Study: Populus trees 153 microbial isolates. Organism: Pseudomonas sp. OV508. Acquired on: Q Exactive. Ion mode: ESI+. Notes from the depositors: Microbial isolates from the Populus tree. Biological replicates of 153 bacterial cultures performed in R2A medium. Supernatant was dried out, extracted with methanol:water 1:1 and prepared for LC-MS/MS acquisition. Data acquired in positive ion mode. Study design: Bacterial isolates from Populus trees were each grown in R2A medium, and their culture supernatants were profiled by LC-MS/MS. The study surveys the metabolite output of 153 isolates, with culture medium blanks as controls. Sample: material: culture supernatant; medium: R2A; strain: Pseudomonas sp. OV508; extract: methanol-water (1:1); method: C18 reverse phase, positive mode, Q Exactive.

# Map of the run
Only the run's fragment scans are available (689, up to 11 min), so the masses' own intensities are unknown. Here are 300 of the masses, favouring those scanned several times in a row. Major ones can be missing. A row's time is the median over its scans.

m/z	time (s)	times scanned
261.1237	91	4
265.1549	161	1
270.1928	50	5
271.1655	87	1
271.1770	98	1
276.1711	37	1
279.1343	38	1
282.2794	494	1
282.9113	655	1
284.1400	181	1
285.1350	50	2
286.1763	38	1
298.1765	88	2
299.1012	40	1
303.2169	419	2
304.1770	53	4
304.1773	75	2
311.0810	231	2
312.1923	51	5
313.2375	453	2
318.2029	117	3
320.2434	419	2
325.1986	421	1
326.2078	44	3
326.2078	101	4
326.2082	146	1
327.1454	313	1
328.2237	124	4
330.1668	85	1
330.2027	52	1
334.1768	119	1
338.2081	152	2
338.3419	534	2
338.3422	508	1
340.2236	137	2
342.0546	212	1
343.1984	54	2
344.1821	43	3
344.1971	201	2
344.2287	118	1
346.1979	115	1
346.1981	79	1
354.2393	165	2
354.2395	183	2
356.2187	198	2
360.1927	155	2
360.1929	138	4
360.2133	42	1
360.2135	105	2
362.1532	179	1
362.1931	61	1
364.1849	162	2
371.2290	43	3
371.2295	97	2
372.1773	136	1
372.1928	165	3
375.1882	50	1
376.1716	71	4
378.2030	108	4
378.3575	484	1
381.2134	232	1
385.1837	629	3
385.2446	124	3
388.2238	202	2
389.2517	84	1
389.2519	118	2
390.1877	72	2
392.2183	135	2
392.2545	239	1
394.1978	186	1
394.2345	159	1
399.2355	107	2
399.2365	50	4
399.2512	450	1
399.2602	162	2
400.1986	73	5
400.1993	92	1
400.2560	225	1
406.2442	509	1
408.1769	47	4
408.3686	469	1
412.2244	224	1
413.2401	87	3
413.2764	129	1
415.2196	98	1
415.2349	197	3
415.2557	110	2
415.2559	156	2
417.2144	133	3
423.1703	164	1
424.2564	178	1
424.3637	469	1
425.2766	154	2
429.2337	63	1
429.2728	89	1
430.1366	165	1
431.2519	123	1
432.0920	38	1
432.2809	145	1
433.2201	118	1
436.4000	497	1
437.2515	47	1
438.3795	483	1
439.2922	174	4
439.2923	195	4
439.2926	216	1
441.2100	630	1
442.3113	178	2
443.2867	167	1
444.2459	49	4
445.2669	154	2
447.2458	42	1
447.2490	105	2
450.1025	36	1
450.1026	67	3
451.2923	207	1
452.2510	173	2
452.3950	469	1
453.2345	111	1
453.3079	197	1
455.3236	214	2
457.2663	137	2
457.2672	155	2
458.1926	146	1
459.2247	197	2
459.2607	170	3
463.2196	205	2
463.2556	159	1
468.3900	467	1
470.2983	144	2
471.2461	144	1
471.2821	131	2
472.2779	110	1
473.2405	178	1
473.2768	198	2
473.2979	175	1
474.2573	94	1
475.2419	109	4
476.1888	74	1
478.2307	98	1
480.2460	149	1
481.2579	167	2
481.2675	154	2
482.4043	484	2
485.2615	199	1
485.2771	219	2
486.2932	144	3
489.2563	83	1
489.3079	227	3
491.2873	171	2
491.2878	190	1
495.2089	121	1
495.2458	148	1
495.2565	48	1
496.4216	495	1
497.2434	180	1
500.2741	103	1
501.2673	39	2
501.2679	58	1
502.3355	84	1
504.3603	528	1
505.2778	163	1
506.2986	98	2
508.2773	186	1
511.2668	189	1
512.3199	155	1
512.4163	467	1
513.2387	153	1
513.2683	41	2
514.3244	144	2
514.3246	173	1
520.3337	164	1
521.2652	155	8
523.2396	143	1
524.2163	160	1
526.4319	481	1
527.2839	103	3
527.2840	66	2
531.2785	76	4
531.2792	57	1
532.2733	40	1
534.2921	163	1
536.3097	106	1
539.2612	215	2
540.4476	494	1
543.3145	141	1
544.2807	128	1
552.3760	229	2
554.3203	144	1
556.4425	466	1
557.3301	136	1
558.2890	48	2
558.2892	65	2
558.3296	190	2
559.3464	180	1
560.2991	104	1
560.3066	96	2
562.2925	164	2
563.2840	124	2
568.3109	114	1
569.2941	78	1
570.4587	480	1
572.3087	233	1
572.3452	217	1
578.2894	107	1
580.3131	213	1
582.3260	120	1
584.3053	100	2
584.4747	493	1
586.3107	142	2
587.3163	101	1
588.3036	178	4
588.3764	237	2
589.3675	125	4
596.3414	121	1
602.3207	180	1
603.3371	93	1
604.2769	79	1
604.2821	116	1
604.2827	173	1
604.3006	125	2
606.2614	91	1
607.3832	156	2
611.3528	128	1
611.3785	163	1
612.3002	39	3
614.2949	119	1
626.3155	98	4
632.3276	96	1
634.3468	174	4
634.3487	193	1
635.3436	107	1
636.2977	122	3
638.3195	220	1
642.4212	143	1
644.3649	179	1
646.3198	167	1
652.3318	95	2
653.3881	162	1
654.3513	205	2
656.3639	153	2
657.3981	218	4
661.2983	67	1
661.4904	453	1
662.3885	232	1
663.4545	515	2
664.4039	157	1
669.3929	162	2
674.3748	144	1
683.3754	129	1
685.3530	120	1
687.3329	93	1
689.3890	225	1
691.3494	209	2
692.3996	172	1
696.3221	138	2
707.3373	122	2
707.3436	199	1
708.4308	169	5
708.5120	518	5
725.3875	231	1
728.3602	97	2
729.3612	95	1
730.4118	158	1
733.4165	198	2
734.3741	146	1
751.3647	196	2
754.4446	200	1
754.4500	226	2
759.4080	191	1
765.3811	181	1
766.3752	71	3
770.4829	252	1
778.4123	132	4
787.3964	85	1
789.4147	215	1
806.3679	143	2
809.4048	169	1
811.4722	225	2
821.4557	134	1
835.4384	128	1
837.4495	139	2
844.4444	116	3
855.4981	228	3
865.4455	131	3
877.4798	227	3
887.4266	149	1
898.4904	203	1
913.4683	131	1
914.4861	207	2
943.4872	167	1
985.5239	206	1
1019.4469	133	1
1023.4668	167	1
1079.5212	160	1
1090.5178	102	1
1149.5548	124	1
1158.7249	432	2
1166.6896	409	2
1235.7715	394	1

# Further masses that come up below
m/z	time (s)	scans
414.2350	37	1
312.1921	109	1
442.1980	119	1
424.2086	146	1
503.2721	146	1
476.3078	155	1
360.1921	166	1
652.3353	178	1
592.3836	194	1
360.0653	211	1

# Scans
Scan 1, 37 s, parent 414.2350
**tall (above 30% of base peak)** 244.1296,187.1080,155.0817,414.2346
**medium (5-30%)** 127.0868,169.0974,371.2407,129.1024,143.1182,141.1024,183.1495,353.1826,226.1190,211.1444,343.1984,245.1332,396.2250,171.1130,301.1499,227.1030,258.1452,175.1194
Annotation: Tentatively CC(N)C(=O)NC(C(=O)NCC(=O)N1CCCC1C(=O)NC(C)C(=O)O)C(C)C or a related isomer (C18H31N5O6, [M+H]+). Estimated probability 0.69. Likely class: Polypeptides.
Fragment ions:
127.0868 C6H11N2O+
141.1024 C7H13N2O+
143.1182 C7H15N2O+
155.0817 C7H11N2O2+
169.0974 C8H13N2O2+
171.1130 C8H15N2O2+
175.1194 C6H15N4O2+
183.1495 C10H19N2O+
187.1080 C8H15N2O3+
211.1444 C11H19N2O2+
226.1190 C10H16N3O3+
227.1030 C10H15N2O4+
244.1296 C10H18N3O4+
258.1452 C11H20N3O4+
301.1499 C12H21N4O5+
343.1984 C15H27N4O5+
353.1826 C16H25N4O5+
396.2250 C18H30N5O5+
414.2346 C18H32N5O6+ (precursor)

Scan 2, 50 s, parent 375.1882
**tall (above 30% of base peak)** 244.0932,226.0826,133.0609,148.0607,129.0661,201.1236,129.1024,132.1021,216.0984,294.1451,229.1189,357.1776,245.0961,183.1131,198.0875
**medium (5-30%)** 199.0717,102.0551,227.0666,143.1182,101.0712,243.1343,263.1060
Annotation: Tentatively Glu-Asn-Ile, CCC(C)C(NC(=O)C(CC(N)=O)NC(=O)C(N)CCC(=O)O)C(=O)O or a related isomer (C15H26N4O7, [M+H]+). Estimated probability 0.50.
Fragment ions:
101.0712 C4H9N2O+
102.0551 C4H8NO2+
129.0661 C5H9N2O2+
132.1021 C6H14NO2+
133.0609 C4H9N2O3+
143.1182 C7H15N2O+
148.0607 C5H10NO4+
183.1131 C9H15N2O2+
198.0875 C8H12N3O3+
199.0717 C8H11N2O4+
201.1236 C9H17N2O3+
216.0984 C8H14N3O4+
226.0826 C9H12N3O4+
227.0666 C9H11N2O5+
229.1189 C10H17N2O4+
243.1343 C11H19N2O4+
244.0932 C9H14N3O5+
294.1451 C14H20N3O4+
357.1776 C15H25N4O6+

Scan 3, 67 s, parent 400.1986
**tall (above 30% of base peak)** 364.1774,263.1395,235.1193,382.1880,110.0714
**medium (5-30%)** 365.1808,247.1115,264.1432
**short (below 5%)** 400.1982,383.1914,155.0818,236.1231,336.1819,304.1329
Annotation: Tentatively NC(Cc1cnc[nH]1)C(=O)N1CCCC1C(=O)NC(Cc1ccccc1)C(=O)O or a related isomer (C20H25N5O4, [M+H]+). Estimated probability 0.63. Likely class: Polypeptides.
Fragment ions:
110.0714 C5H8N3+
235.1193 C11H15N4O2+
263.1395 C14H19N2O3+
364.1774 C20H22N5O2+
382.1880 C20H24N5O3+
400.1982 C20H26N5O4+ (precursor)

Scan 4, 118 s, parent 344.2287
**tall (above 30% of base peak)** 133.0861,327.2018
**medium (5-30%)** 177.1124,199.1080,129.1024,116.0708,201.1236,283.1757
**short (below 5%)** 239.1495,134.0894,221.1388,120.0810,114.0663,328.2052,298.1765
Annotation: [M+NH4]+ of C14H30O8, probably heptaethylene glycol, OCCOCCOCCOCCOCCOCCOCCO. Estimated probability 0.79. Likely class: Organooxygen compounds.
Fragment ions:
133.0861 C6H13O3+ (piece *CCOCCOCCO)
177.1124 C8H17O4+ (piece *CCOCCOCCOCCO)
239.1495 C10H23O6+ (piece *OCCOCCOCCOCCOCCO)
283.1757 C12H27O7+ (piece *OCCOCCOCCOCCOCCOCCO)
327.2018 C14H31O8+
Ranked candidates for C14H30O8 [M+NH4]+:
heptaethylene glycol, OCCOCCOCCOCCOCCOCCOCCO: 79%
not listed: 21%

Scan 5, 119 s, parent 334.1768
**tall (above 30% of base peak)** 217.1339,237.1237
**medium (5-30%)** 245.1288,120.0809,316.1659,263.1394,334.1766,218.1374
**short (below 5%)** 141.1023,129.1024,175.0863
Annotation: Tentatively Pro-Phe-Ala, CC(NC(=O)C(Cc1ccccc1)NC(=O)C1CCCN1)C(=O)O or a related isomer (C17H23N3O4, [M+H]+). Estimated probability 0.52. Likely class: Polypeptides.
Fragment ions:
120.0809 C8H10N+
141.1023 C7H13N2O+
217.1339 C13H17N2O+
237.1237 C12H17N2O3+
245.1288 C14H17N2O2+
263.1394 C14H19N2O3+
316.1659 C17H22N3O3+
334.1766 C17H24N3O4+ (precursor)
Ranked candidates for C17H23N3O4 [M+H]+:
Pro-Phe-Ala, CC(NC(=O)C(Cc1ccccc1)NC(=O)C1CCCN1)C(=O)O: 38%
not listed: 62%

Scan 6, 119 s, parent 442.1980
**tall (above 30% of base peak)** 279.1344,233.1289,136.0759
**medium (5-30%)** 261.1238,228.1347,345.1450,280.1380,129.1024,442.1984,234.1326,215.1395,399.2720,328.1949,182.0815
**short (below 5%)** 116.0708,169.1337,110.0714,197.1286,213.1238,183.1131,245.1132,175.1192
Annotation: Tentatively Pro-Tyr-Tyr, O=C(O)C(Cc1ccc(O)cc1)NC(=O)C(Cc1ccc(O)cc1)NC(=O)C1CCCN1 or a related isomer (C23H27N3O6, [M+H]+). Estimated probability 0.52. Likely class: Polypeptides.
Fragment ions:
110.0714 C5H8N3+
116.0708 C5H10NO2+
136.0759 C8H10NO+
169.1337 C9H17N2O+
182.0815 C9H12NO3+
197.1286 C10H17N2O2+
213.1238 C10H17N2O3+
215.1395 C10H19N2O3+
228.1347 C10H18N3O3+
233.1289 C13H17N2O2+
261.1238 C14H17N2O3+
279.1344 C14H19N2O4+
345.1450 C18H21N2O5+
442.1984 C23H28N3O6+ (precursor)
Ranked candidates for C23H27N3O6 [M+H]+:
Pro-Tyr-Tyr, O=C(O)C(Cc1ccc(O)cc1)NC(=O)C(Cc1ccc(O)cc1)NC(=O)C1CCCN1: 38%
not listed: 62%

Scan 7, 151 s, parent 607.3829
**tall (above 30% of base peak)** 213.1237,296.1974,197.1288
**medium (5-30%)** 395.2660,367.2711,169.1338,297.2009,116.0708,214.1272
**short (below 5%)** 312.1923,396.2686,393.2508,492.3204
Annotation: Tentatively CC(C)C(NC(=O)C1CCCN1)C(=O)NC(C(=O)NC(C(=O)N1CCCC1C(=O)N1CCCC1C(=O)O)C(C)C)C(C)C or a related isomer (C30H50N6O7, [M+H]+). Estimated probability 0.65. Likely class: Polypeptides.
Fragment ions:
116.0708 C5H10NO2+
169.1338 C9H17N2O+
197.1288 C10H17N2O2+
213.1237 C10H17N2O3+
296.1974 C15H26N3O3+
312.1923 C15H26N3O4+
367.2711 C19H35N4O3+
395.2660 C20H35N4O4+

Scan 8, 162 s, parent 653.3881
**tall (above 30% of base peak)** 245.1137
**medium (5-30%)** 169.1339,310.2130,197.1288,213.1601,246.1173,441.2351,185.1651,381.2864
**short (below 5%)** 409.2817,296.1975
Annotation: Tentatively CC(C)CC(NC(=O)C(N)C(C)C)C(=O)N1CCCC1C(=O)NC(C(=O)N1CCCC1C(=O)NC(CCC(=O)O)C(=O)O)C(C)C or a related isomer (C31H52N6O9, [M+H]+). Estimated probability 0.57.
Fragment ions:
169.1339 C9H17N2O+
185.1651 C10H21N2O+
197.1288 C10H17N2O2+
213.1601 C11H21N2O2+
245.1137 C10H17N2O5+
310.2130 C16H28N3O3+
409.2817 C21H37N4O4+
441.2351 C20H33N4O7+

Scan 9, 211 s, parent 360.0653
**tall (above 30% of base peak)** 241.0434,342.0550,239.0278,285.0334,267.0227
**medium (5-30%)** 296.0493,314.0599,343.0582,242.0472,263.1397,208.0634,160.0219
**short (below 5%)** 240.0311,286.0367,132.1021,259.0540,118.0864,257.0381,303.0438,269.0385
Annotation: [M+H]+ of C16H13N3O5S, probably Indolokine A8, O=C(O)CNC(=O)C1=NC(C(=O)O)=C(c2c[nH]c3ccccc23)SC1. Estimated probability 0.74. Likely class: Carboxylic acids and derivatives.
Fragment ions:
160.0219 C9H6NS+
239.0278 C13H7N2OS+
241.0434 C13H9N2OS+
285.0334 C14H9N2O3S+ (piece *C(=O)C1=NC(C(=O)O)=C(c2c[nH]c3ccccc23)SC1)
296.0493 C15H10N3O2S+
314.0599 C15H12N3O3S+
342.0550 C16H12N3O4S+
Ranked candidates for C16H13N3O5S [M+H]+:
Indolokine A8, O=C(O)CNC(=O)C1=NC(C(=O)O)=C(c2c[nH]c3ccccc23)SC1: 74%
not listed: 26%

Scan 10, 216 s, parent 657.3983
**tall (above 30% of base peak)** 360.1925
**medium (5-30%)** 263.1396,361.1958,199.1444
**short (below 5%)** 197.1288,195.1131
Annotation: Likely CC(C)C(N)C(=O)NC(C(=O)NC(C(=O)N1CCCC1C(=O)N1CCCC1C(=O)NC(Cc1ccccc1)C(=O)O)C(C)C)C(C)C or a close isomer (C34H52N6O7, [M+H]+). Estimated probability 0.72. Likely class: Polypeptides.
Fragment ions:
197.1288 C10H17N2O2+
199.1444 C10H19N2O2+
263.1396 C14H19N2O3+
360.1925 C19H26N3O4+

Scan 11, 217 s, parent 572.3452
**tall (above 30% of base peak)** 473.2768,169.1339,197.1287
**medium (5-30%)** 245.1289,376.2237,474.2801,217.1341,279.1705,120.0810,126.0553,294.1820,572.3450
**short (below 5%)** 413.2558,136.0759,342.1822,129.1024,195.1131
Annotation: Tentatively CC(C)CC(NC(=O)C(Cc1ccccc1)NC(=O)C1CCCN1C(=O)C1CCCN1C(=O)C(N)C(C)C)C(=O)O or a related isomer (C30H45N5O6, [M+H]+). Estimated probability 0.57. Likely class: Polypeptides.
Fragment ions:
120.0810 C8H10N+
126.0553 C6H8NO2+
169.1339 C9H17N2O+
197.1287 C10H17N2O2+
217.1341 C13H17N2O+
245.1289 C14H17N2O2+
279.1705 C15H23N2O3+
294.1820 C15H24N3O3+
376.2237 C20H30N3O4+
473.2768 C25H37N4O5+
572.3450 C30H46N5O6+ (precursor)

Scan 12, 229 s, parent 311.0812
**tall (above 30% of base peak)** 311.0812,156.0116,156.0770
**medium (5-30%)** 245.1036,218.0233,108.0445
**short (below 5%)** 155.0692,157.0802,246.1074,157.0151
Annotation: Putatively Sulfadimethoxine (C12H14N4O4S, [M+H]+): COc1cc(NS(=O)(=O)c2ccc(N)cc2)nc(OC)n1. Class: Benzenoids > Benzene and substituted derivatives.
Fragment ions:
108.0445 C6H6NO+
156.0116 C6H6NO2S+ (piece *S(=O)(=O)c1ccc(N)cc1)
156.0770 C6H10N3O2+ (piece *Nc1cc(OC)nc(OC)n1)
218.0233 C6H8N3O4S+ (piece *S(=O)(=O)Nc1cc(OC)nc(OC)n1)
245.1036 C12H13N4O2+
311.0812 C12H15N4O4S+ (precursor)

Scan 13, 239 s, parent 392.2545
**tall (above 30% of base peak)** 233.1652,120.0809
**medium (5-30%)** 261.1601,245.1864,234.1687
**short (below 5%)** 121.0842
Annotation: Tentatively Phe-Leu-Leu, CC(C)CC(NC(=O)C(CC(C)C)NC(=O)C(N)Cc1ccccc1)C(=O)O or a related isomer (C21H33N3O4, [M+H]+). Estimated probability 0.53. Likely class: Polypeptides.
Fragment ions:
120.0809 C8H10N+
233.1652 C14H21N2O+
245.1864 C12H25N2O3+
261.1601 C15H21N2O2+
Ranked candidates for C21H33N3O4 [M+H]+:
Phe-Leu-Leu, CC(C)CC(NC(=O)C(CC(C)C)NC(=O)C(N)Cc1ccccc1)C(=O)O: 34%
Phe-Leu-Ile, CCC(C)C(NC(=O)C(CC(C)C)NC(=O)C(N)Cc1ccccc1)C(=O)O: 14%
Phe-Ile-Leu, CCC(C)C(NC(=O)C(N)Cc1ccccc1)C(=O)NC(CC(C)C)C(=O)O: 8%
Phe-Ile-Ile, CCC(C)C(NC(=O)C(NC(=O)C(N)Cc1ccccc1)C(C)CC)C(=O)O: 5%
not listed: 39%

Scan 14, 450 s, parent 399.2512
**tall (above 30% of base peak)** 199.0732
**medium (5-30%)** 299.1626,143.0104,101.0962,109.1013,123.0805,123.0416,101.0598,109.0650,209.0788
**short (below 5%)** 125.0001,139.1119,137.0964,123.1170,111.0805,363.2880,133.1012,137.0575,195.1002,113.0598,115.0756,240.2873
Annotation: [M+H]+ of C18H39O7P, probably Tri(butoxyethyl)phosphate, CCCCOCCOP(=O)(OCCOCCCC)OCCOCCCC. Estimated probability 0.89. Likely class: Organic phosphoric acids and derivatives.
Fragment ions:
101.0598 C5H9O2+
101.0962 C6H13O+ (piece *CCOCCCC)
109.0650 C7H9O+
109.1013 C8H13+
111.0805 C7H11O+
123.0805 C8H11O+
123.1170 C9H15+
125.0001 C2H6O4P+
137.0964 C9H13O+
139.1119 C9H15O+
143.0104 C2H8O5P+
199.0732 C6H16O5P+
299.1626 C12H28O6P+ (piece *OP(=O)(OCCOCCCC)OCCOCCCC)
Ranked candidates for C18H39O7P [M+H]+:
Tri(butoxyethyl)phosphate, CCCCOCCOP(=O)(OCCOCCCC)OCCOCCCC: 89%
not listed: 11%

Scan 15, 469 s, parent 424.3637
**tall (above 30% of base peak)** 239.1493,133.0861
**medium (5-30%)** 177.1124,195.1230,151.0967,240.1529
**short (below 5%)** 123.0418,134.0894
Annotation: Likely Laureth-5, CCCCCCCCCCCCOCCOCCOCCOCCOCCO or a close isomer (C22H46O6, [M+NH4]+). Estimated probability 0.79. Likely class: Organooxygen compounds.
Fragment ions:
151.0967 C6H15O4+
195.1230 C8H19O5+
239.1493 C10H23O6+
Ranked candidates for C22H46O6 [M+NH4]+:
Laureth-5, CCCCCCCCCCCCOCCOCCOCCOCCOCCO: 44%
CCCCCCCCCCC(C)OCCOCCOCCOCCOCCO: 17%
CCCCCCCCCC(CC)OCCOCCOCCOCCOCCO: 4%
CCCCCCCC(CCCC)OCCOCCOCCOCCOCCO: 3%
not listed: 32%

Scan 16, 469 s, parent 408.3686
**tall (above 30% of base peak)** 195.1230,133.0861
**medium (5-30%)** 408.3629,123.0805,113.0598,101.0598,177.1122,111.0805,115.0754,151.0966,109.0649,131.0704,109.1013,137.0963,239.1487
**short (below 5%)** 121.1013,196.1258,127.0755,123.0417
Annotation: Tentatively 2-[2-[2-(2-tetradecoxyethoxy)ethoxy]ethoxy]ethanol, CCCCCCCCCCCCCCOCCOCCOCCOCCO or a related isomer (C22H46O5, [M+NH4]+). Estimated probability 0.68.
Fragment ions:
101.0598 C5H9O2+
109.0649 C7H9O+
109.1013 C8H13+
111.0805 C7H11O+
113.0598 C6H9O2+
115.0754 C6H11O2+
121.1013 C9H13+
123.0805 C8H11O+
127.0755 C7H11O2+
131.0704 C6H11O3+
137.0963 C9H13O+
151.0966 C6H15O4+
195.1230 C8H19O5+

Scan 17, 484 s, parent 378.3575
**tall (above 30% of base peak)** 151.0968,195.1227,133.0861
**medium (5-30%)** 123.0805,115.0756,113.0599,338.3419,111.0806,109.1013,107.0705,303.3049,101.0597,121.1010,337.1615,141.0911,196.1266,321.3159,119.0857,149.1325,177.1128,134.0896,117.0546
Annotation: Tentatively 2-[2-(2-pentadecoxyethoxy)ethoxy]ethanol, CCCCCCCCCCCCCCCOCCOCCOCCO or a related isomer (C21H44O4, [M+NH4]+). Estimated probability 0.53.
Fragment ions:
101.0597 C5H9O2+
107.0705 C4H11O3+
109.1013 C8H13+
111.0806 C7H11O+
113.0599 C6H9O2+
115.0756 C6H11O2+
117.0546 C5H9O3+
119.0857 C9H11+
121.1010 C9H13+
123.0805 C8H11O+
141.0911 C8H13O2+
149.1325 C11H17+
151.0968 C6H15O4+

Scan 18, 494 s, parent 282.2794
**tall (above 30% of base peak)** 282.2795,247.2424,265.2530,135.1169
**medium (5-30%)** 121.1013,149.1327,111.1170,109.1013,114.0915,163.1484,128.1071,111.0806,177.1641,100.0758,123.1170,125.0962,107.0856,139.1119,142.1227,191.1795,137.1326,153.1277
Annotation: A weak lead: FA 18:1 amide, C18H35NO, [M+H]+. Estimated probability 0.52.
Fragment ions:
100.0758 C5H10NO+
107.0856 C8H11+
109.1013 C8H13+
111.0806 C7H11O+
111.1170 C8H15+
114.0915 C6H12NO+
121.1013 C9H13+
123.1170 C9H15+
125.0962 C8H13O+
128.1071 C7H14NO+
135.1169 C10H15+
137.1326 C10H17+
139.1119 C9H15O+
142.1227 C8H16NO+
149.1327 C11H17+
153.1277 C10H17O+
247.2424 C18H31+
265.2530 C18H33O+
282.2795 C18H36NO+ (precursor)

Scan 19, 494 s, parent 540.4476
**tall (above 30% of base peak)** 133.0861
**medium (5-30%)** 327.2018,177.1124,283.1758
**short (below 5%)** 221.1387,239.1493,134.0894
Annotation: Tentatively CCCCCCCCCCCCCCOCCOCCOCCOCCOCCOCCOCCO or a related isomer (C28H58O8, [M+NH4]+). Estimated probability 0.51. Likely class: Organooxygen compounds.
Fragment ions:
239.1493 C10H23O6+
283.1758 C12H27O7+
327.2018 C14H31O8+

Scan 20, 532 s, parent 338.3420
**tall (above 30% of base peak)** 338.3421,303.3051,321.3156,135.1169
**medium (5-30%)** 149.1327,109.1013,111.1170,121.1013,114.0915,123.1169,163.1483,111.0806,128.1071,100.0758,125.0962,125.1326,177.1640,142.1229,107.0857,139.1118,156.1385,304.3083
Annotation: FA 22:1 amide, C22H43NO, [M+H]+ (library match). Belongs to fatty acid amide.
Fragment ions:
109.1013 C8H13+
111.1170 C8H15+
114.0915 C6H12NO+
121.1013 C9H13+
123.1169 C9H15+
125.1326 C9H17+
128.1071 C7H14NO+
135.1169 C10H15+
139.1118 C9H15O+
142.1229 C8H16NO+
149.1327 C11H17+
156.1385 C9H18NO+
163.1483 C12H19+
177.1640 C13H21+
303.3051 C22H39+
321.3156 C22H41O+
338.3421 C22H44NO+ (precursor)

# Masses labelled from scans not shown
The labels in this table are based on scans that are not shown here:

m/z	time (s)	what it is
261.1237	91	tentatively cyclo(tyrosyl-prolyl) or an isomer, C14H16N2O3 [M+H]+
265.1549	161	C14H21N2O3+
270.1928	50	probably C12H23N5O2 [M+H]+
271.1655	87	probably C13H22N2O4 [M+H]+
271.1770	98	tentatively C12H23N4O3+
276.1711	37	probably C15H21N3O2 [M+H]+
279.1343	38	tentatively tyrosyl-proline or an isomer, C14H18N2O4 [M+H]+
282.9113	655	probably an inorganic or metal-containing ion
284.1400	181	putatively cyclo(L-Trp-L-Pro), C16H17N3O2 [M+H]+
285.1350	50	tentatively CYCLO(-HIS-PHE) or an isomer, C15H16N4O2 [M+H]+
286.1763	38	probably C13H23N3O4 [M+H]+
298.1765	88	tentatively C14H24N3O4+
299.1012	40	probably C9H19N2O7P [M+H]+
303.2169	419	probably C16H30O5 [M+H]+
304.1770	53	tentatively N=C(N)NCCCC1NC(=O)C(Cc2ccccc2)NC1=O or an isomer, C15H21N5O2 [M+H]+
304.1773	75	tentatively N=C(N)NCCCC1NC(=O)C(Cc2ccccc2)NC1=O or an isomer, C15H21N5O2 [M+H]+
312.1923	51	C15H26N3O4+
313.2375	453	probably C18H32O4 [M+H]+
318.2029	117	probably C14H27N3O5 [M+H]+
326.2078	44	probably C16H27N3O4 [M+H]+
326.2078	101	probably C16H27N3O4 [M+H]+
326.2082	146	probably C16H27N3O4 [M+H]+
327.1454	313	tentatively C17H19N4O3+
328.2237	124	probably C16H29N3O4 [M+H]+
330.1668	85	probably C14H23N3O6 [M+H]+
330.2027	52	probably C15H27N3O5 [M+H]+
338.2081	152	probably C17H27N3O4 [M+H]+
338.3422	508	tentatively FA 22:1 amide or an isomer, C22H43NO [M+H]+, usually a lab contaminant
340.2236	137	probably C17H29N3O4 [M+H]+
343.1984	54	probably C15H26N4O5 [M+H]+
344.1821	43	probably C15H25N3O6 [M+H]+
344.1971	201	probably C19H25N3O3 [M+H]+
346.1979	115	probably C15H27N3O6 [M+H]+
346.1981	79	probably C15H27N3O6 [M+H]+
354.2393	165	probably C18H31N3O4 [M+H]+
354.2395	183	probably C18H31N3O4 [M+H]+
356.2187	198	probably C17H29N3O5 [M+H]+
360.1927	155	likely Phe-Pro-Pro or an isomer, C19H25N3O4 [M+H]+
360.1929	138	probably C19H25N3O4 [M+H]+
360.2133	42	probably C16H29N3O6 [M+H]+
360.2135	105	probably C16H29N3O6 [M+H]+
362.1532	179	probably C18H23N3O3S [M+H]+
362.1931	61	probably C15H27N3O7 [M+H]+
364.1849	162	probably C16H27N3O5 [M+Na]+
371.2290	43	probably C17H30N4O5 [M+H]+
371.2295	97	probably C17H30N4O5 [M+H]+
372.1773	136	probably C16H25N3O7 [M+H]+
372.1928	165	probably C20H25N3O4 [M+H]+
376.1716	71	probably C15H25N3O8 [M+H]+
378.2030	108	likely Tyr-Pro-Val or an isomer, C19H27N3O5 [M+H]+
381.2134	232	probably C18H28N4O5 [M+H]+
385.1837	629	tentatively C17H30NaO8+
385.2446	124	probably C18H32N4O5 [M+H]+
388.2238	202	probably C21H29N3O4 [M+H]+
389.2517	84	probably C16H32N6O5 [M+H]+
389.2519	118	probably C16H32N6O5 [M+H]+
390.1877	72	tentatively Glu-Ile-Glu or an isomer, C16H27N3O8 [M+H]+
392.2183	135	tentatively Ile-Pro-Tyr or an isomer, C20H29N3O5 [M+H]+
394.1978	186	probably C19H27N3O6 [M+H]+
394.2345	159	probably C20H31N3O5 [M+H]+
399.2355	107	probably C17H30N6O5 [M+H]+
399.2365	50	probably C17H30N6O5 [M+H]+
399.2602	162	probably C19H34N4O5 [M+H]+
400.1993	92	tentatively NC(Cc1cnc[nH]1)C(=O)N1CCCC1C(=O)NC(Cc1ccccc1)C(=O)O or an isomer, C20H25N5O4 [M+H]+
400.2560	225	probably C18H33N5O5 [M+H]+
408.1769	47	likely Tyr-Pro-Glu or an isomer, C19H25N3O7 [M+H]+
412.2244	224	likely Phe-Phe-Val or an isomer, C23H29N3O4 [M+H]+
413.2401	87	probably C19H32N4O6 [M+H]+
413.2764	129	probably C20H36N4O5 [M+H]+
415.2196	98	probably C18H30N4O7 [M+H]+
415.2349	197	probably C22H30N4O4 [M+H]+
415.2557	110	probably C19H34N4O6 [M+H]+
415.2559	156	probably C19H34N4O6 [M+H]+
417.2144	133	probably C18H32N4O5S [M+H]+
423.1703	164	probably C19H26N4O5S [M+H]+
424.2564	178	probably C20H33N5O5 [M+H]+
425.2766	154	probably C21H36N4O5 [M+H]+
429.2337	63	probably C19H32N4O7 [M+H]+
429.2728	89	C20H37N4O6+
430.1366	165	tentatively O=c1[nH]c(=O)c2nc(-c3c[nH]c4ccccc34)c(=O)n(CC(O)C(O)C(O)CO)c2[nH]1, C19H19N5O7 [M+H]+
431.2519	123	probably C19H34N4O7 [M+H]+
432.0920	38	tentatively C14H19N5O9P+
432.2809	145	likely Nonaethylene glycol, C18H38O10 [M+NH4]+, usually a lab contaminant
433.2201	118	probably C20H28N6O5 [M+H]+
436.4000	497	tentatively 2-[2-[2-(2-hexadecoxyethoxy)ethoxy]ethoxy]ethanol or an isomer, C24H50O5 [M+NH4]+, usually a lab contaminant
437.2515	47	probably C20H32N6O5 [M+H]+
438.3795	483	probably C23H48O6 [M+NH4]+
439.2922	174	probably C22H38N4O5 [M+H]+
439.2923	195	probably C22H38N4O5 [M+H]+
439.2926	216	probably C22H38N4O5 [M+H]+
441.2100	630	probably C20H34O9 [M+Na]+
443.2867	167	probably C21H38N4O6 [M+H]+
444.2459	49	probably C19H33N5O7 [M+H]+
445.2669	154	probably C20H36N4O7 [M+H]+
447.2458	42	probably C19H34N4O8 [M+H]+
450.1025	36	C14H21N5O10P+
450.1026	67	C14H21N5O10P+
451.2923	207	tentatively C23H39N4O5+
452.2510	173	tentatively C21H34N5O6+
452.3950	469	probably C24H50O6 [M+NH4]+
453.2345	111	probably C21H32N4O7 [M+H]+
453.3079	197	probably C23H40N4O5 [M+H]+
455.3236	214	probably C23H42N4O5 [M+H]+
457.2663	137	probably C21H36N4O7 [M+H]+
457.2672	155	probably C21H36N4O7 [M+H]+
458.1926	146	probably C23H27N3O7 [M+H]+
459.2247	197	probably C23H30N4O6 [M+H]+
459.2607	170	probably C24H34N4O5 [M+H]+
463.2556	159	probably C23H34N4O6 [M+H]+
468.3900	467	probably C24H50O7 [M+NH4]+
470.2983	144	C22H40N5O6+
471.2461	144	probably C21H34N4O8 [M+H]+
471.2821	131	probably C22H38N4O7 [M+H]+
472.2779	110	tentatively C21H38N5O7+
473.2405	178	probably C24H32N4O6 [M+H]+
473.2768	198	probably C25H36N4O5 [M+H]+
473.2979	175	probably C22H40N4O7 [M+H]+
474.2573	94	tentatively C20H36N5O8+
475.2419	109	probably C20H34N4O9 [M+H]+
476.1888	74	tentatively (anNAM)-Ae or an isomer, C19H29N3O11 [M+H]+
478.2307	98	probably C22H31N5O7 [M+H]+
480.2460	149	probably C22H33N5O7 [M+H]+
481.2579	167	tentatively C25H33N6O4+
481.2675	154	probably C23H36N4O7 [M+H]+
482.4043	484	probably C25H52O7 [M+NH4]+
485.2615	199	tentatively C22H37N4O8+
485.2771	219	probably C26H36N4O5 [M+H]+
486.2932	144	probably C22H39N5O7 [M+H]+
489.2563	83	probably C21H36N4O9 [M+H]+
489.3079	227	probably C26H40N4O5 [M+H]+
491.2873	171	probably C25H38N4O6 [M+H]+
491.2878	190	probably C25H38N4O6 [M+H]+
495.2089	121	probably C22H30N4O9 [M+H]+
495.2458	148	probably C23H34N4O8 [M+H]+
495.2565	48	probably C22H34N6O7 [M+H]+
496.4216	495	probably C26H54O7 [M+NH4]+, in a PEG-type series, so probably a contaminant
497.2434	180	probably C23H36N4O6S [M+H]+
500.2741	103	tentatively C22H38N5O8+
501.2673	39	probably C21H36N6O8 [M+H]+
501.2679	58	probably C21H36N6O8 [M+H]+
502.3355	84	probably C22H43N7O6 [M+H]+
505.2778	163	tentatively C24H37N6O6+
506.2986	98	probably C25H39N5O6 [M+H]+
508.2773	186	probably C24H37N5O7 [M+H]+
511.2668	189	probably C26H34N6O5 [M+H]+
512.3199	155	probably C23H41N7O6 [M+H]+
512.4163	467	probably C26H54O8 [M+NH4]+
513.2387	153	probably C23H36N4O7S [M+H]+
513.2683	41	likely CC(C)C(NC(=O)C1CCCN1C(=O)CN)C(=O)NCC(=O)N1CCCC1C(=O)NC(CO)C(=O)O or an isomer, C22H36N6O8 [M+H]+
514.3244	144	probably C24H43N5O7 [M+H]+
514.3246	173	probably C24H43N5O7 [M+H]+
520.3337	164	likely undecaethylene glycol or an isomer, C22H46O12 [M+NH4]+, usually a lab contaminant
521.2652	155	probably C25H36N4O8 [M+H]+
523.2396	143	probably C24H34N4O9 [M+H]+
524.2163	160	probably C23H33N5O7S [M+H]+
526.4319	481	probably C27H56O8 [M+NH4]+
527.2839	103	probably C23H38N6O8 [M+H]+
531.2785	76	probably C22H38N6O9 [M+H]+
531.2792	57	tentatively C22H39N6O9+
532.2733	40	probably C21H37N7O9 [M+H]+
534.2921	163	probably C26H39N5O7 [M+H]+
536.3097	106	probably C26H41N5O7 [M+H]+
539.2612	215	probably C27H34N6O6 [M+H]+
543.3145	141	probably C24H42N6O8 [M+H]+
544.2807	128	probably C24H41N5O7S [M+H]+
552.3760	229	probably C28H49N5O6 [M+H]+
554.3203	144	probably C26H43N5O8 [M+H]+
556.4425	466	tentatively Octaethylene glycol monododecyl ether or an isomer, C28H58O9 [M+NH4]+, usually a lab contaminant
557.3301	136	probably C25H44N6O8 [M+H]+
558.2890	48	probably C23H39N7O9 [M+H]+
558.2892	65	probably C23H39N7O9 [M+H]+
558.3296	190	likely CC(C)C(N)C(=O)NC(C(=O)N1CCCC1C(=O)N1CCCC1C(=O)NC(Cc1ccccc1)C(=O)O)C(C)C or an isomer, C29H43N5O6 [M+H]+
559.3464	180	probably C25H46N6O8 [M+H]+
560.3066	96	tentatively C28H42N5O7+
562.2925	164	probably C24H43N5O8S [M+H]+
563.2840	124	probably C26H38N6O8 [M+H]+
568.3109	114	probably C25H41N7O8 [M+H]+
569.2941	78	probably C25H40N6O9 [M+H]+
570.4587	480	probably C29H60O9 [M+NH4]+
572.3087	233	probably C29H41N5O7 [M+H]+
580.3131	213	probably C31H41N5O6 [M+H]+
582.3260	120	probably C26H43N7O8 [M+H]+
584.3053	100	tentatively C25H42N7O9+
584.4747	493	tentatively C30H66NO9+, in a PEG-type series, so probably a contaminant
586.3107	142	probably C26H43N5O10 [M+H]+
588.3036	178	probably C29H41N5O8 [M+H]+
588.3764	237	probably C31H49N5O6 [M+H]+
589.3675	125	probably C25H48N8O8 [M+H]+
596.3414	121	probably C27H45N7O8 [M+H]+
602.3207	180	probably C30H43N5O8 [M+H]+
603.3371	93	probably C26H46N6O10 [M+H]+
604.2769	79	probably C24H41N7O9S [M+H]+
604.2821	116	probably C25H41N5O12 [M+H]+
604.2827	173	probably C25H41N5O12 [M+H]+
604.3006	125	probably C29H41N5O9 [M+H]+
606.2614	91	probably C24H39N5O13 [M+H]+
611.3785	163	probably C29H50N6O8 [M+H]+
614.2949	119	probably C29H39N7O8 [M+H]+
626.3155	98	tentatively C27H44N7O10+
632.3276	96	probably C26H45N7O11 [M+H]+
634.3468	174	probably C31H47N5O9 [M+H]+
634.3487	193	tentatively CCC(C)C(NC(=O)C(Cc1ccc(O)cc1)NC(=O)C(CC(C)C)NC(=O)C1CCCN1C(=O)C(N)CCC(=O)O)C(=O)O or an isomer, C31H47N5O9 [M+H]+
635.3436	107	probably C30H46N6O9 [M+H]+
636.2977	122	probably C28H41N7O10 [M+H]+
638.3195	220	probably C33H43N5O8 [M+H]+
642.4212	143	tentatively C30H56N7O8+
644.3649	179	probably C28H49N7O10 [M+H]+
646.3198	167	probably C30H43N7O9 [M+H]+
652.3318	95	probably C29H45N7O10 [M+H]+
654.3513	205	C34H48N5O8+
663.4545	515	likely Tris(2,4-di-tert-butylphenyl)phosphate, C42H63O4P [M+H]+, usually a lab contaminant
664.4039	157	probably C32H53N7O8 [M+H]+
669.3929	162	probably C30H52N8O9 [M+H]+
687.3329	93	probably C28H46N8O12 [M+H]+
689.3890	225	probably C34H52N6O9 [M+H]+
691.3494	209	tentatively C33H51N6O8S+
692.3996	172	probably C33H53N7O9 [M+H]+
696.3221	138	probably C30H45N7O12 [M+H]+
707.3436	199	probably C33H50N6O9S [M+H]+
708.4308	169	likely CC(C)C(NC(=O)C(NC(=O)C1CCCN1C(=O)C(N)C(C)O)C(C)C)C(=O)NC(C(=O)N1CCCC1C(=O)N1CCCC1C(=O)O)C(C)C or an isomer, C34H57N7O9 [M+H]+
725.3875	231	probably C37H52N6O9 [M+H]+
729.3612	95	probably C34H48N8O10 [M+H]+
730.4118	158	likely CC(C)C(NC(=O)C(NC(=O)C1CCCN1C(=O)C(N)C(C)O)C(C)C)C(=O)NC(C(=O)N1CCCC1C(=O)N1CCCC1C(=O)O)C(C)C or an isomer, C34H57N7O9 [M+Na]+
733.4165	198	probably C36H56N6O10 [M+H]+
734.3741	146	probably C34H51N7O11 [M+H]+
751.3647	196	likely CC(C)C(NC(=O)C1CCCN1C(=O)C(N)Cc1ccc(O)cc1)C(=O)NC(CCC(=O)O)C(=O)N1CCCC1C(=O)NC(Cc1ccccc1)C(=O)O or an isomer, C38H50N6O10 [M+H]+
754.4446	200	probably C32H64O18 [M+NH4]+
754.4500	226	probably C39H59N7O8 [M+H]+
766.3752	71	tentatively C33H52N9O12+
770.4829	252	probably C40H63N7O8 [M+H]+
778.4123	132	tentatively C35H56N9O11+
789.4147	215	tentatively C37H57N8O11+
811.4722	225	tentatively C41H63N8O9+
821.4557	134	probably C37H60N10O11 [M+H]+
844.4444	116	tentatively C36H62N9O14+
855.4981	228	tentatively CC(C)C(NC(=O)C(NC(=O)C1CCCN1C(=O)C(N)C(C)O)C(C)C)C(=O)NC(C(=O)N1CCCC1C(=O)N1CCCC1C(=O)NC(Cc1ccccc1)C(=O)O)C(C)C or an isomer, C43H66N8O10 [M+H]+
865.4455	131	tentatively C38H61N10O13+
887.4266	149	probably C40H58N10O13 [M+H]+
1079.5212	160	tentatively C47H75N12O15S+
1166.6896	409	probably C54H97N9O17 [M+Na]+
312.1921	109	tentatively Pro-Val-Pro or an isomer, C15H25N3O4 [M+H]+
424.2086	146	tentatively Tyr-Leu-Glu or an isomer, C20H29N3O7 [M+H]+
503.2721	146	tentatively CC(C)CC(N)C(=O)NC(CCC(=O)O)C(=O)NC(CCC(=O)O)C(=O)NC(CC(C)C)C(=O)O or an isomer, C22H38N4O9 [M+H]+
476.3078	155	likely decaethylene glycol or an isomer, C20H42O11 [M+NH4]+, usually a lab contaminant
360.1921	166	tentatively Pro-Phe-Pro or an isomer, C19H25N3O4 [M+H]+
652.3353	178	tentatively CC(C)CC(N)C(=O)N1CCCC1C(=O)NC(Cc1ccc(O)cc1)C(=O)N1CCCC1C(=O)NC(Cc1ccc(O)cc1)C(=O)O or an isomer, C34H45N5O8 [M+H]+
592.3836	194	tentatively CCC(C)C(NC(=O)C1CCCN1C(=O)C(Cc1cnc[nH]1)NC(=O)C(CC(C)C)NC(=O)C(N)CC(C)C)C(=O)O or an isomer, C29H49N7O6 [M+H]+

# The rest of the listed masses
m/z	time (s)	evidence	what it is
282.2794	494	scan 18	tentatively FA 18:1 amide, C18H35NO [M+H]+, usually a lab contaminant
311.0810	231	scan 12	putatively Sulfadimethoxine, C12H14N4O4S [M+H]+, often an added standard
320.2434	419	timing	probably [M+NH4]+ of the molecule that gives 303.2169 (C16H30O5)
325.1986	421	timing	probably [M+Na]+ of the molecule that gives 303.2169 (C16H30O5)
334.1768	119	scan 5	tentatively Pro-Phe-Ala or an isomer, C17H23N3O4 [M+H]+
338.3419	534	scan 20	putatively FA 22:1 amide, C22H43NO [M+H]+, usually a lab contaminant
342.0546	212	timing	probably [M+H-H2O]+ of the molecule that gives 360.0653 (likely Indolokine A8)
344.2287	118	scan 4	likely heptaethylene glycol, C14H30O8 [M+NH4]+, usually a lab contaminant
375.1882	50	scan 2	tentatively Glu-Asn-Ile or an isomer, C15H26N4O7 [M+H]+
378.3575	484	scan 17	tentatively 2-[2-(2-pentadecoxyethoxy)ethoxy]ethanol or an isomer, C21H44O4 [M+NH4]+, usually a lab contaminant
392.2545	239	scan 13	tentatively Phe-Leu-Leu or an isomer, C21H33N3O4 [M+H]+
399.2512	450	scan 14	likely Tri(butoxyethyl)phosphate, C18H39O7P [M+H]+, usually a lab contaminant
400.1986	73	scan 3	tentatively NC(Cc1cnc[nH]1)C(=O)N1CCCC1C(=O)NC(Cc1ccccc1)C(=O)O or an isomer, C20H25N5O4 [M+H]+
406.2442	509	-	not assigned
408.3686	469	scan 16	tentatively 2-[2-[2-(2-tetradecoxyethoxy)ethoxy]ethoxy]ethanol or an isomer, C22H46O5 [M+NH4]+, usually a lab contaminant
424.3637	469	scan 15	likely Laureth-5 or an isomer, C22H46O6 [M+NH4]+, usually a lab contaminant
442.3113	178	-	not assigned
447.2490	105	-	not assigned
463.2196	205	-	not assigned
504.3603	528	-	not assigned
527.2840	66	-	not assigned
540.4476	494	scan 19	tentatively CCCCCCCCCCCCCCOCCOCCOCCOCCOCCOCCOCCO or an isomer, C28H58O8 [M+NH4]+, usually a lab contaminant
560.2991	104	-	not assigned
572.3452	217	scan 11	tentatively CC(C)CC(NC(=O)C(Cc1ccccc1)NC(=O)C1CCCN1C(=O)C1CCCN1C(=O)C(N)C(C)C)C(=O)O or an isomer, C30H45N5O6 [M+H]+
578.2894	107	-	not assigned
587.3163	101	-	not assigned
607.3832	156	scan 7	tentatively CC(C)C(NC(=O)C1CCCN1)C(=O)NC(C(=O)NC(C(=O)N1CCCC1C(=O)N1CCCC1C(=O)O)C(C)C)C(C)C or an isomer, C30H50N6O7 [M+H]+
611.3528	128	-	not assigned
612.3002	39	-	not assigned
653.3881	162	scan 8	tentatively CC(C)CC(NC(=O)C(N)C(C)C)C(=O)N1CCCC1C(=O)NC(C(=O)N1CCCC1C(=O)NC(CCC(=O)O)C(=O)O)C(C)C or an isomer, C31H52N6O9 [M+H]+
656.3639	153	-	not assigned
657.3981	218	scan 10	likely CC(C)C(N)C(=O)NC(C(=O)NC(C(=O)N1CCCC1C(=O)N1CCCC1C(=O)NC(Cc1ccccc1)C(=O)O)C(C)C)C(C)C or an isomer, C34H52N6O7 [M+H]+
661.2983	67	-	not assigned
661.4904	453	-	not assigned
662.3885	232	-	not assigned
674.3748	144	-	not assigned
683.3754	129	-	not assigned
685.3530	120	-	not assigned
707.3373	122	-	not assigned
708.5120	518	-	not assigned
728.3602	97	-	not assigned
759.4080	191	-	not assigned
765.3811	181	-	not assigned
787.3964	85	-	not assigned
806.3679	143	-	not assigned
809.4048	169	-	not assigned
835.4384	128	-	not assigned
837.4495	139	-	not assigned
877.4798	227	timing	probably [M+Na]+ of the molecule that gives 855.4981 (C43H66N8O10)
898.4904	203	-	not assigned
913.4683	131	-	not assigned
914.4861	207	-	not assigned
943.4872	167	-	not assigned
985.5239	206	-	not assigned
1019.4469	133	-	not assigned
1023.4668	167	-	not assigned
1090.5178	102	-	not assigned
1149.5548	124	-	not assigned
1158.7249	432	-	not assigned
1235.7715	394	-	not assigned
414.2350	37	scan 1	tentatively CC(N)C(=O)NC(C(=O)NCC(=O)N1CCCC1C(=O)NC(C)C(=O)O)C(C)C or an isomer, C18H31N5O6 [M+H]+
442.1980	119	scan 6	tentatively Pro-Tyr-Tyr or an isomer, C23H27N3O6 [M+H]+
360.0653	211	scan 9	likely Indolokine A8, C16H13N3O5S [M+H]+

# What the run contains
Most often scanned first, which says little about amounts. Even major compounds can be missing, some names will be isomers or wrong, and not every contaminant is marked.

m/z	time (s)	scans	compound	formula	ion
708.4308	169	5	likely CC(C)C(NC(=O)C(NC(=O)C1CCCN1C(=O)C(N)C(C)O)C(C)C)C(=O)NC(C(=O)N1CCCC1C(=O)N1CCCC1C(=O)O)C(C)C or an isomer	C34H57N7O9	[M+H]+
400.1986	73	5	tentatively NC(Cc1cnc[nH]1)C(=O)N1CCCC1C(=O)NC(Cc1ccccc1)C(=O)O or an isomer	C20H25N5O4	[M+H]+
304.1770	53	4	tentatively N=C(N)NCCCC1NC(=O)C(Cc2ccccc2)NC1=O or an isomer	C15H21N5O2	[M+H]+
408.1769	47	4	likely Tyr-Pro-Glu or an isomer	C19H25N3O7	[M+H]+
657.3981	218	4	likely CC(C)C(N)C(=O)NC(C(=O)NC(C(=O)N1CCCC1C(=O)N1CCCC1C(=O)NC(Cc1ccccc1)C(=O)O)C(C)C)C(C)C or an isomer	C34H52N6O7	[M+H]+
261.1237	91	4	tentatively cyclo(tyrosyl-prolyl) or an isomer	C14H16N2O3	[M+H]+
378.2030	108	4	likely Tyr-Pro-Val or an isomer	C19H27N3O5	[M+H]+
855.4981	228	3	tentatively CC(C)C(NC(=O)C(NC(=O)C1CCCN1C(=O)C(N)C(C)O)C(C)C)C(=O)NC(C(=O)N1CCCC1C(=O)N1CCCC1C(=O)NC(Cc1ccccc1)C(=O)O)C(C)C or an isomer	C43H66N8O10	[M+H]+
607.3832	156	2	tentatively CC(C)C(NC(=O)C1CCCN1)C(=O)NC(C(=O)NC(C(=O)N1CCCC1C(=O)N1CCCC1C(=O)O)C(C)C)C(C)C or an isomer	C30H50N6O7	[M+H]+
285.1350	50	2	tentatively CYCLO(-HIS-PHE) or an isomer	C15H16N4O2	[M+H]+
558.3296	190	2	likely CC(C)C(N)C(=O)NC(C(=O)N1CCCC1C(=O)N1CCCC1C(=O)NC(Cc1ccccc1)C(=O)O)C(C)C or an isomer	C29H43N5O6	[M+H]+
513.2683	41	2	likely CC(C)C(NC(=O)C1CCCN1C(=O)CN)C(=O)NCC(=O)N1CCCC1C(=O)NC(CO)C(=O)O or an isomer	C22H36N6O8	[M+H]+
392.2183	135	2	tentatively Ile-Pro-Tyr or an isomer	C20H29N3O5	[M+H]+
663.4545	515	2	likely Tris(2,4-di-tert-butylphenyl)phosphate, usually a lab contaminant	C42H63O4P	[M+H]+
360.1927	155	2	likely Phe-Pro-Pro or an isomer	C19H25N3O4	[M+H]+
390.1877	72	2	tentatively Glu-Ile-Glu or an isomer	C16H27N3O8	[M+H]+
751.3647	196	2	likely CC(C)C(NC(=O)C1CCCN1C(=O)C(N)Cc1ccc(O)cc1)C(=O)NC(CCC(=O)O)C(=O)N1CCCC1C(=O)NC(Cc1ccccc1)C(=O)O or an isomer	C38H50N6O10	[M+H]+
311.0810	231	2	putatively Sulfadimethoxine, often an added standard	C12H14N4O4S	[M+H]+
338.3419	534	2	putatively FA 22:1 amide, usually a lab contaminant	C22H43NO	[M+H]+
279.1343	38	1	tentatively tyrosyl-proline or an isomer	C14H18N2O4	[M+H]+
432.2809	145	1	likely Nonaethylene glycol, usually a lab contaminant	C18H38O10	[M+NH4]+
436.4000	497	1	tentatively 2-[2-[2-(2-hexadecoxyethoxy)ethoxy]ethoxy]ethanol or an isomer, usually a lab contaminant	C24H50O5	[M+NH4]+
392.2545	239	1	tentatively Phe-Leu-Leu or an isomer	C21H33N3O4	[M+H]+
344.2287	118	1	likely heptaethylene glycol, usually a lab contaminant	C14H30O8	[M+NH4]+
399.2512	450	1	likely Tri(butoxyethyl)phosphate, usually a lab contaminant	C18H39O7P	[M+H]+
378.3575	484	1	tentatively 2-[2-(2-pentadecoxyethoxy)ethoxy]ethanol or an isomer, usually a lab contaminant	C21H44O4	[M+NH4]+
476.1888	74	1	tentatively (anNAM)-Ae or an isomer	C19H29N3O11	[M+H]+
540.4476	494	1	tentatively CCCCCCCCCCCCCCOCCOCCOCCOCCOCCOCCOCCO or an isomer, usually a lab contaminant	C28H58O8	[M+NH4]+
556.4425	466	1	tentatively Octaethylene glycol monododecyl ether or an isomer, usually a lab contaminant	C28H58O9	[M+NH4]+
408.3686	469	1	tentatively 2-[2-[2-(2-tetradecoxyethoxy)ethoxy]ethoxy]ethanol or an isomer, usually a lab contaminant	C22H46O5	[M+NH4]+
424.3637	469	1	likely Laureth-5 or an isomer, usually a lab contaminant	C22H46O6	[M+NH4]+
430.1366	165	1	tentatively O=c1[nH]c(=O)c2nc(-c3c[nH]c4ccccc34)c(=O)n(CC(O)C(O)C(O)CO)c2[nH]1	C19H19N5O7	[M+H]+
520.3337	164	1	likely undecaethylene glycol or an isomer, usually a lab contaminant	C22H46O12	[M+NH4]+
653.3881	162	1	tentatively CC(C)CC(NC(=O)C(N)C(C)C)C(=O)N1CCCC1C(=O)NC(C(=O)N1CCCC1C(=O)NC(CCC(=O)O)C(=O)O)C(C)C or an isomer	C31H52N6O9	[M+H]+
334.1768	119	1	tentatively Pro-Phe-Ala or an isomer	C17H23N3O4	[M+H]+
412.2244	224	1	likely Phe-Phe-Val or an isomer	C23H29N3O4	[M+H]+
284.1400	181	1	putatively cyclo(L-Trp-L-Pro)	C16H17N3O2	[M+H]+
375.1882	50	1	tentatively Glu-Asn-Ile or an isomer	C15H26N4O7	[M+H]+
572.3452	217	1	tentatively CC(C)CC(NC(=O)C(Cc1ccccc1)NC(=O)C1CCCN1C(=O)C1CCCN1C(=O)C(N)C(C)C)C(=O)O or an isomer	C30H45N5O6	[M+H]+
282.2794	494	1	tentatively FA 18:1 amide, usually a lab contaminant	C18H35NO	[M+H]+
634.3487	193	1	tentatively CCC(C)C(NC(=O)C(Cc1ccc(O)cc1)NC(=O)C(CC(C)C)NC(=O)C1CCCN1C(=O)C(N)CCC(=O)O)C(=O)O or an isomer	C31H47N5O9	[M+H]+
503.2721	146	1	tentatively CC(C)CC(N)C(=O)NC(CCC(=O)O)C(=O)NC(CCC(=O)O)C(=O)NC(CC(C)C)C(=O)O or an isomer	C22H38N4O9	[M+H]+
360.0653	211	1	likely Indolokine A8	C16H13N3O5S	[M+H]+
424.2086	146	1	tentatively Tyr-Leu-Glu or an isomer	C20H29N3O7	[M+H]+
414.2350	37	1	tentatively CC(N)C(=O)NC(C(=O)NCC(=O)N1CCCC1C(=O)NC(C)C(=O)O)C(C)C or an isomer	C18H31N5O6	[M+H]+
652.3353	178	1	tentatively CC(C)CC(N)C(=O)N1CCCC1C(=O)NC(Cc1ccc(O)cc1)C(=O)N1CCCC1C(=O)NC(Cc1ccc(O)cc1)C(=O)O or an isomer	C34H45N5O8	[M+H]+
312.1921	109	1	tentatively Pro-Val-Pro or an isomer	C15H25N3O4	[M+H]+
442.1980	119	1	tentatively Pro-Tyr-Tyr or an isomer	C23H27N3O6	[M+H]+
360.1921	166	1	tentatively Pro-Phe-Pro or an isomer	C19H25N3O4	[M+H]+
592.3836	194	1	tentatively CCC(C)C(NC(=O)C1CCCN1C(=O)C(Cc1cnc[nH]1)NC(=O)C(CC(C)C)NC(=O)C(N)CC(C)C)C(=O)O or an isomer	C29H49N7O6	[M+H]+
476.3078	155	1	likely decaethylene glycol or an isomer, usually a lab contaminant	C20H42O11	[M+NH4]+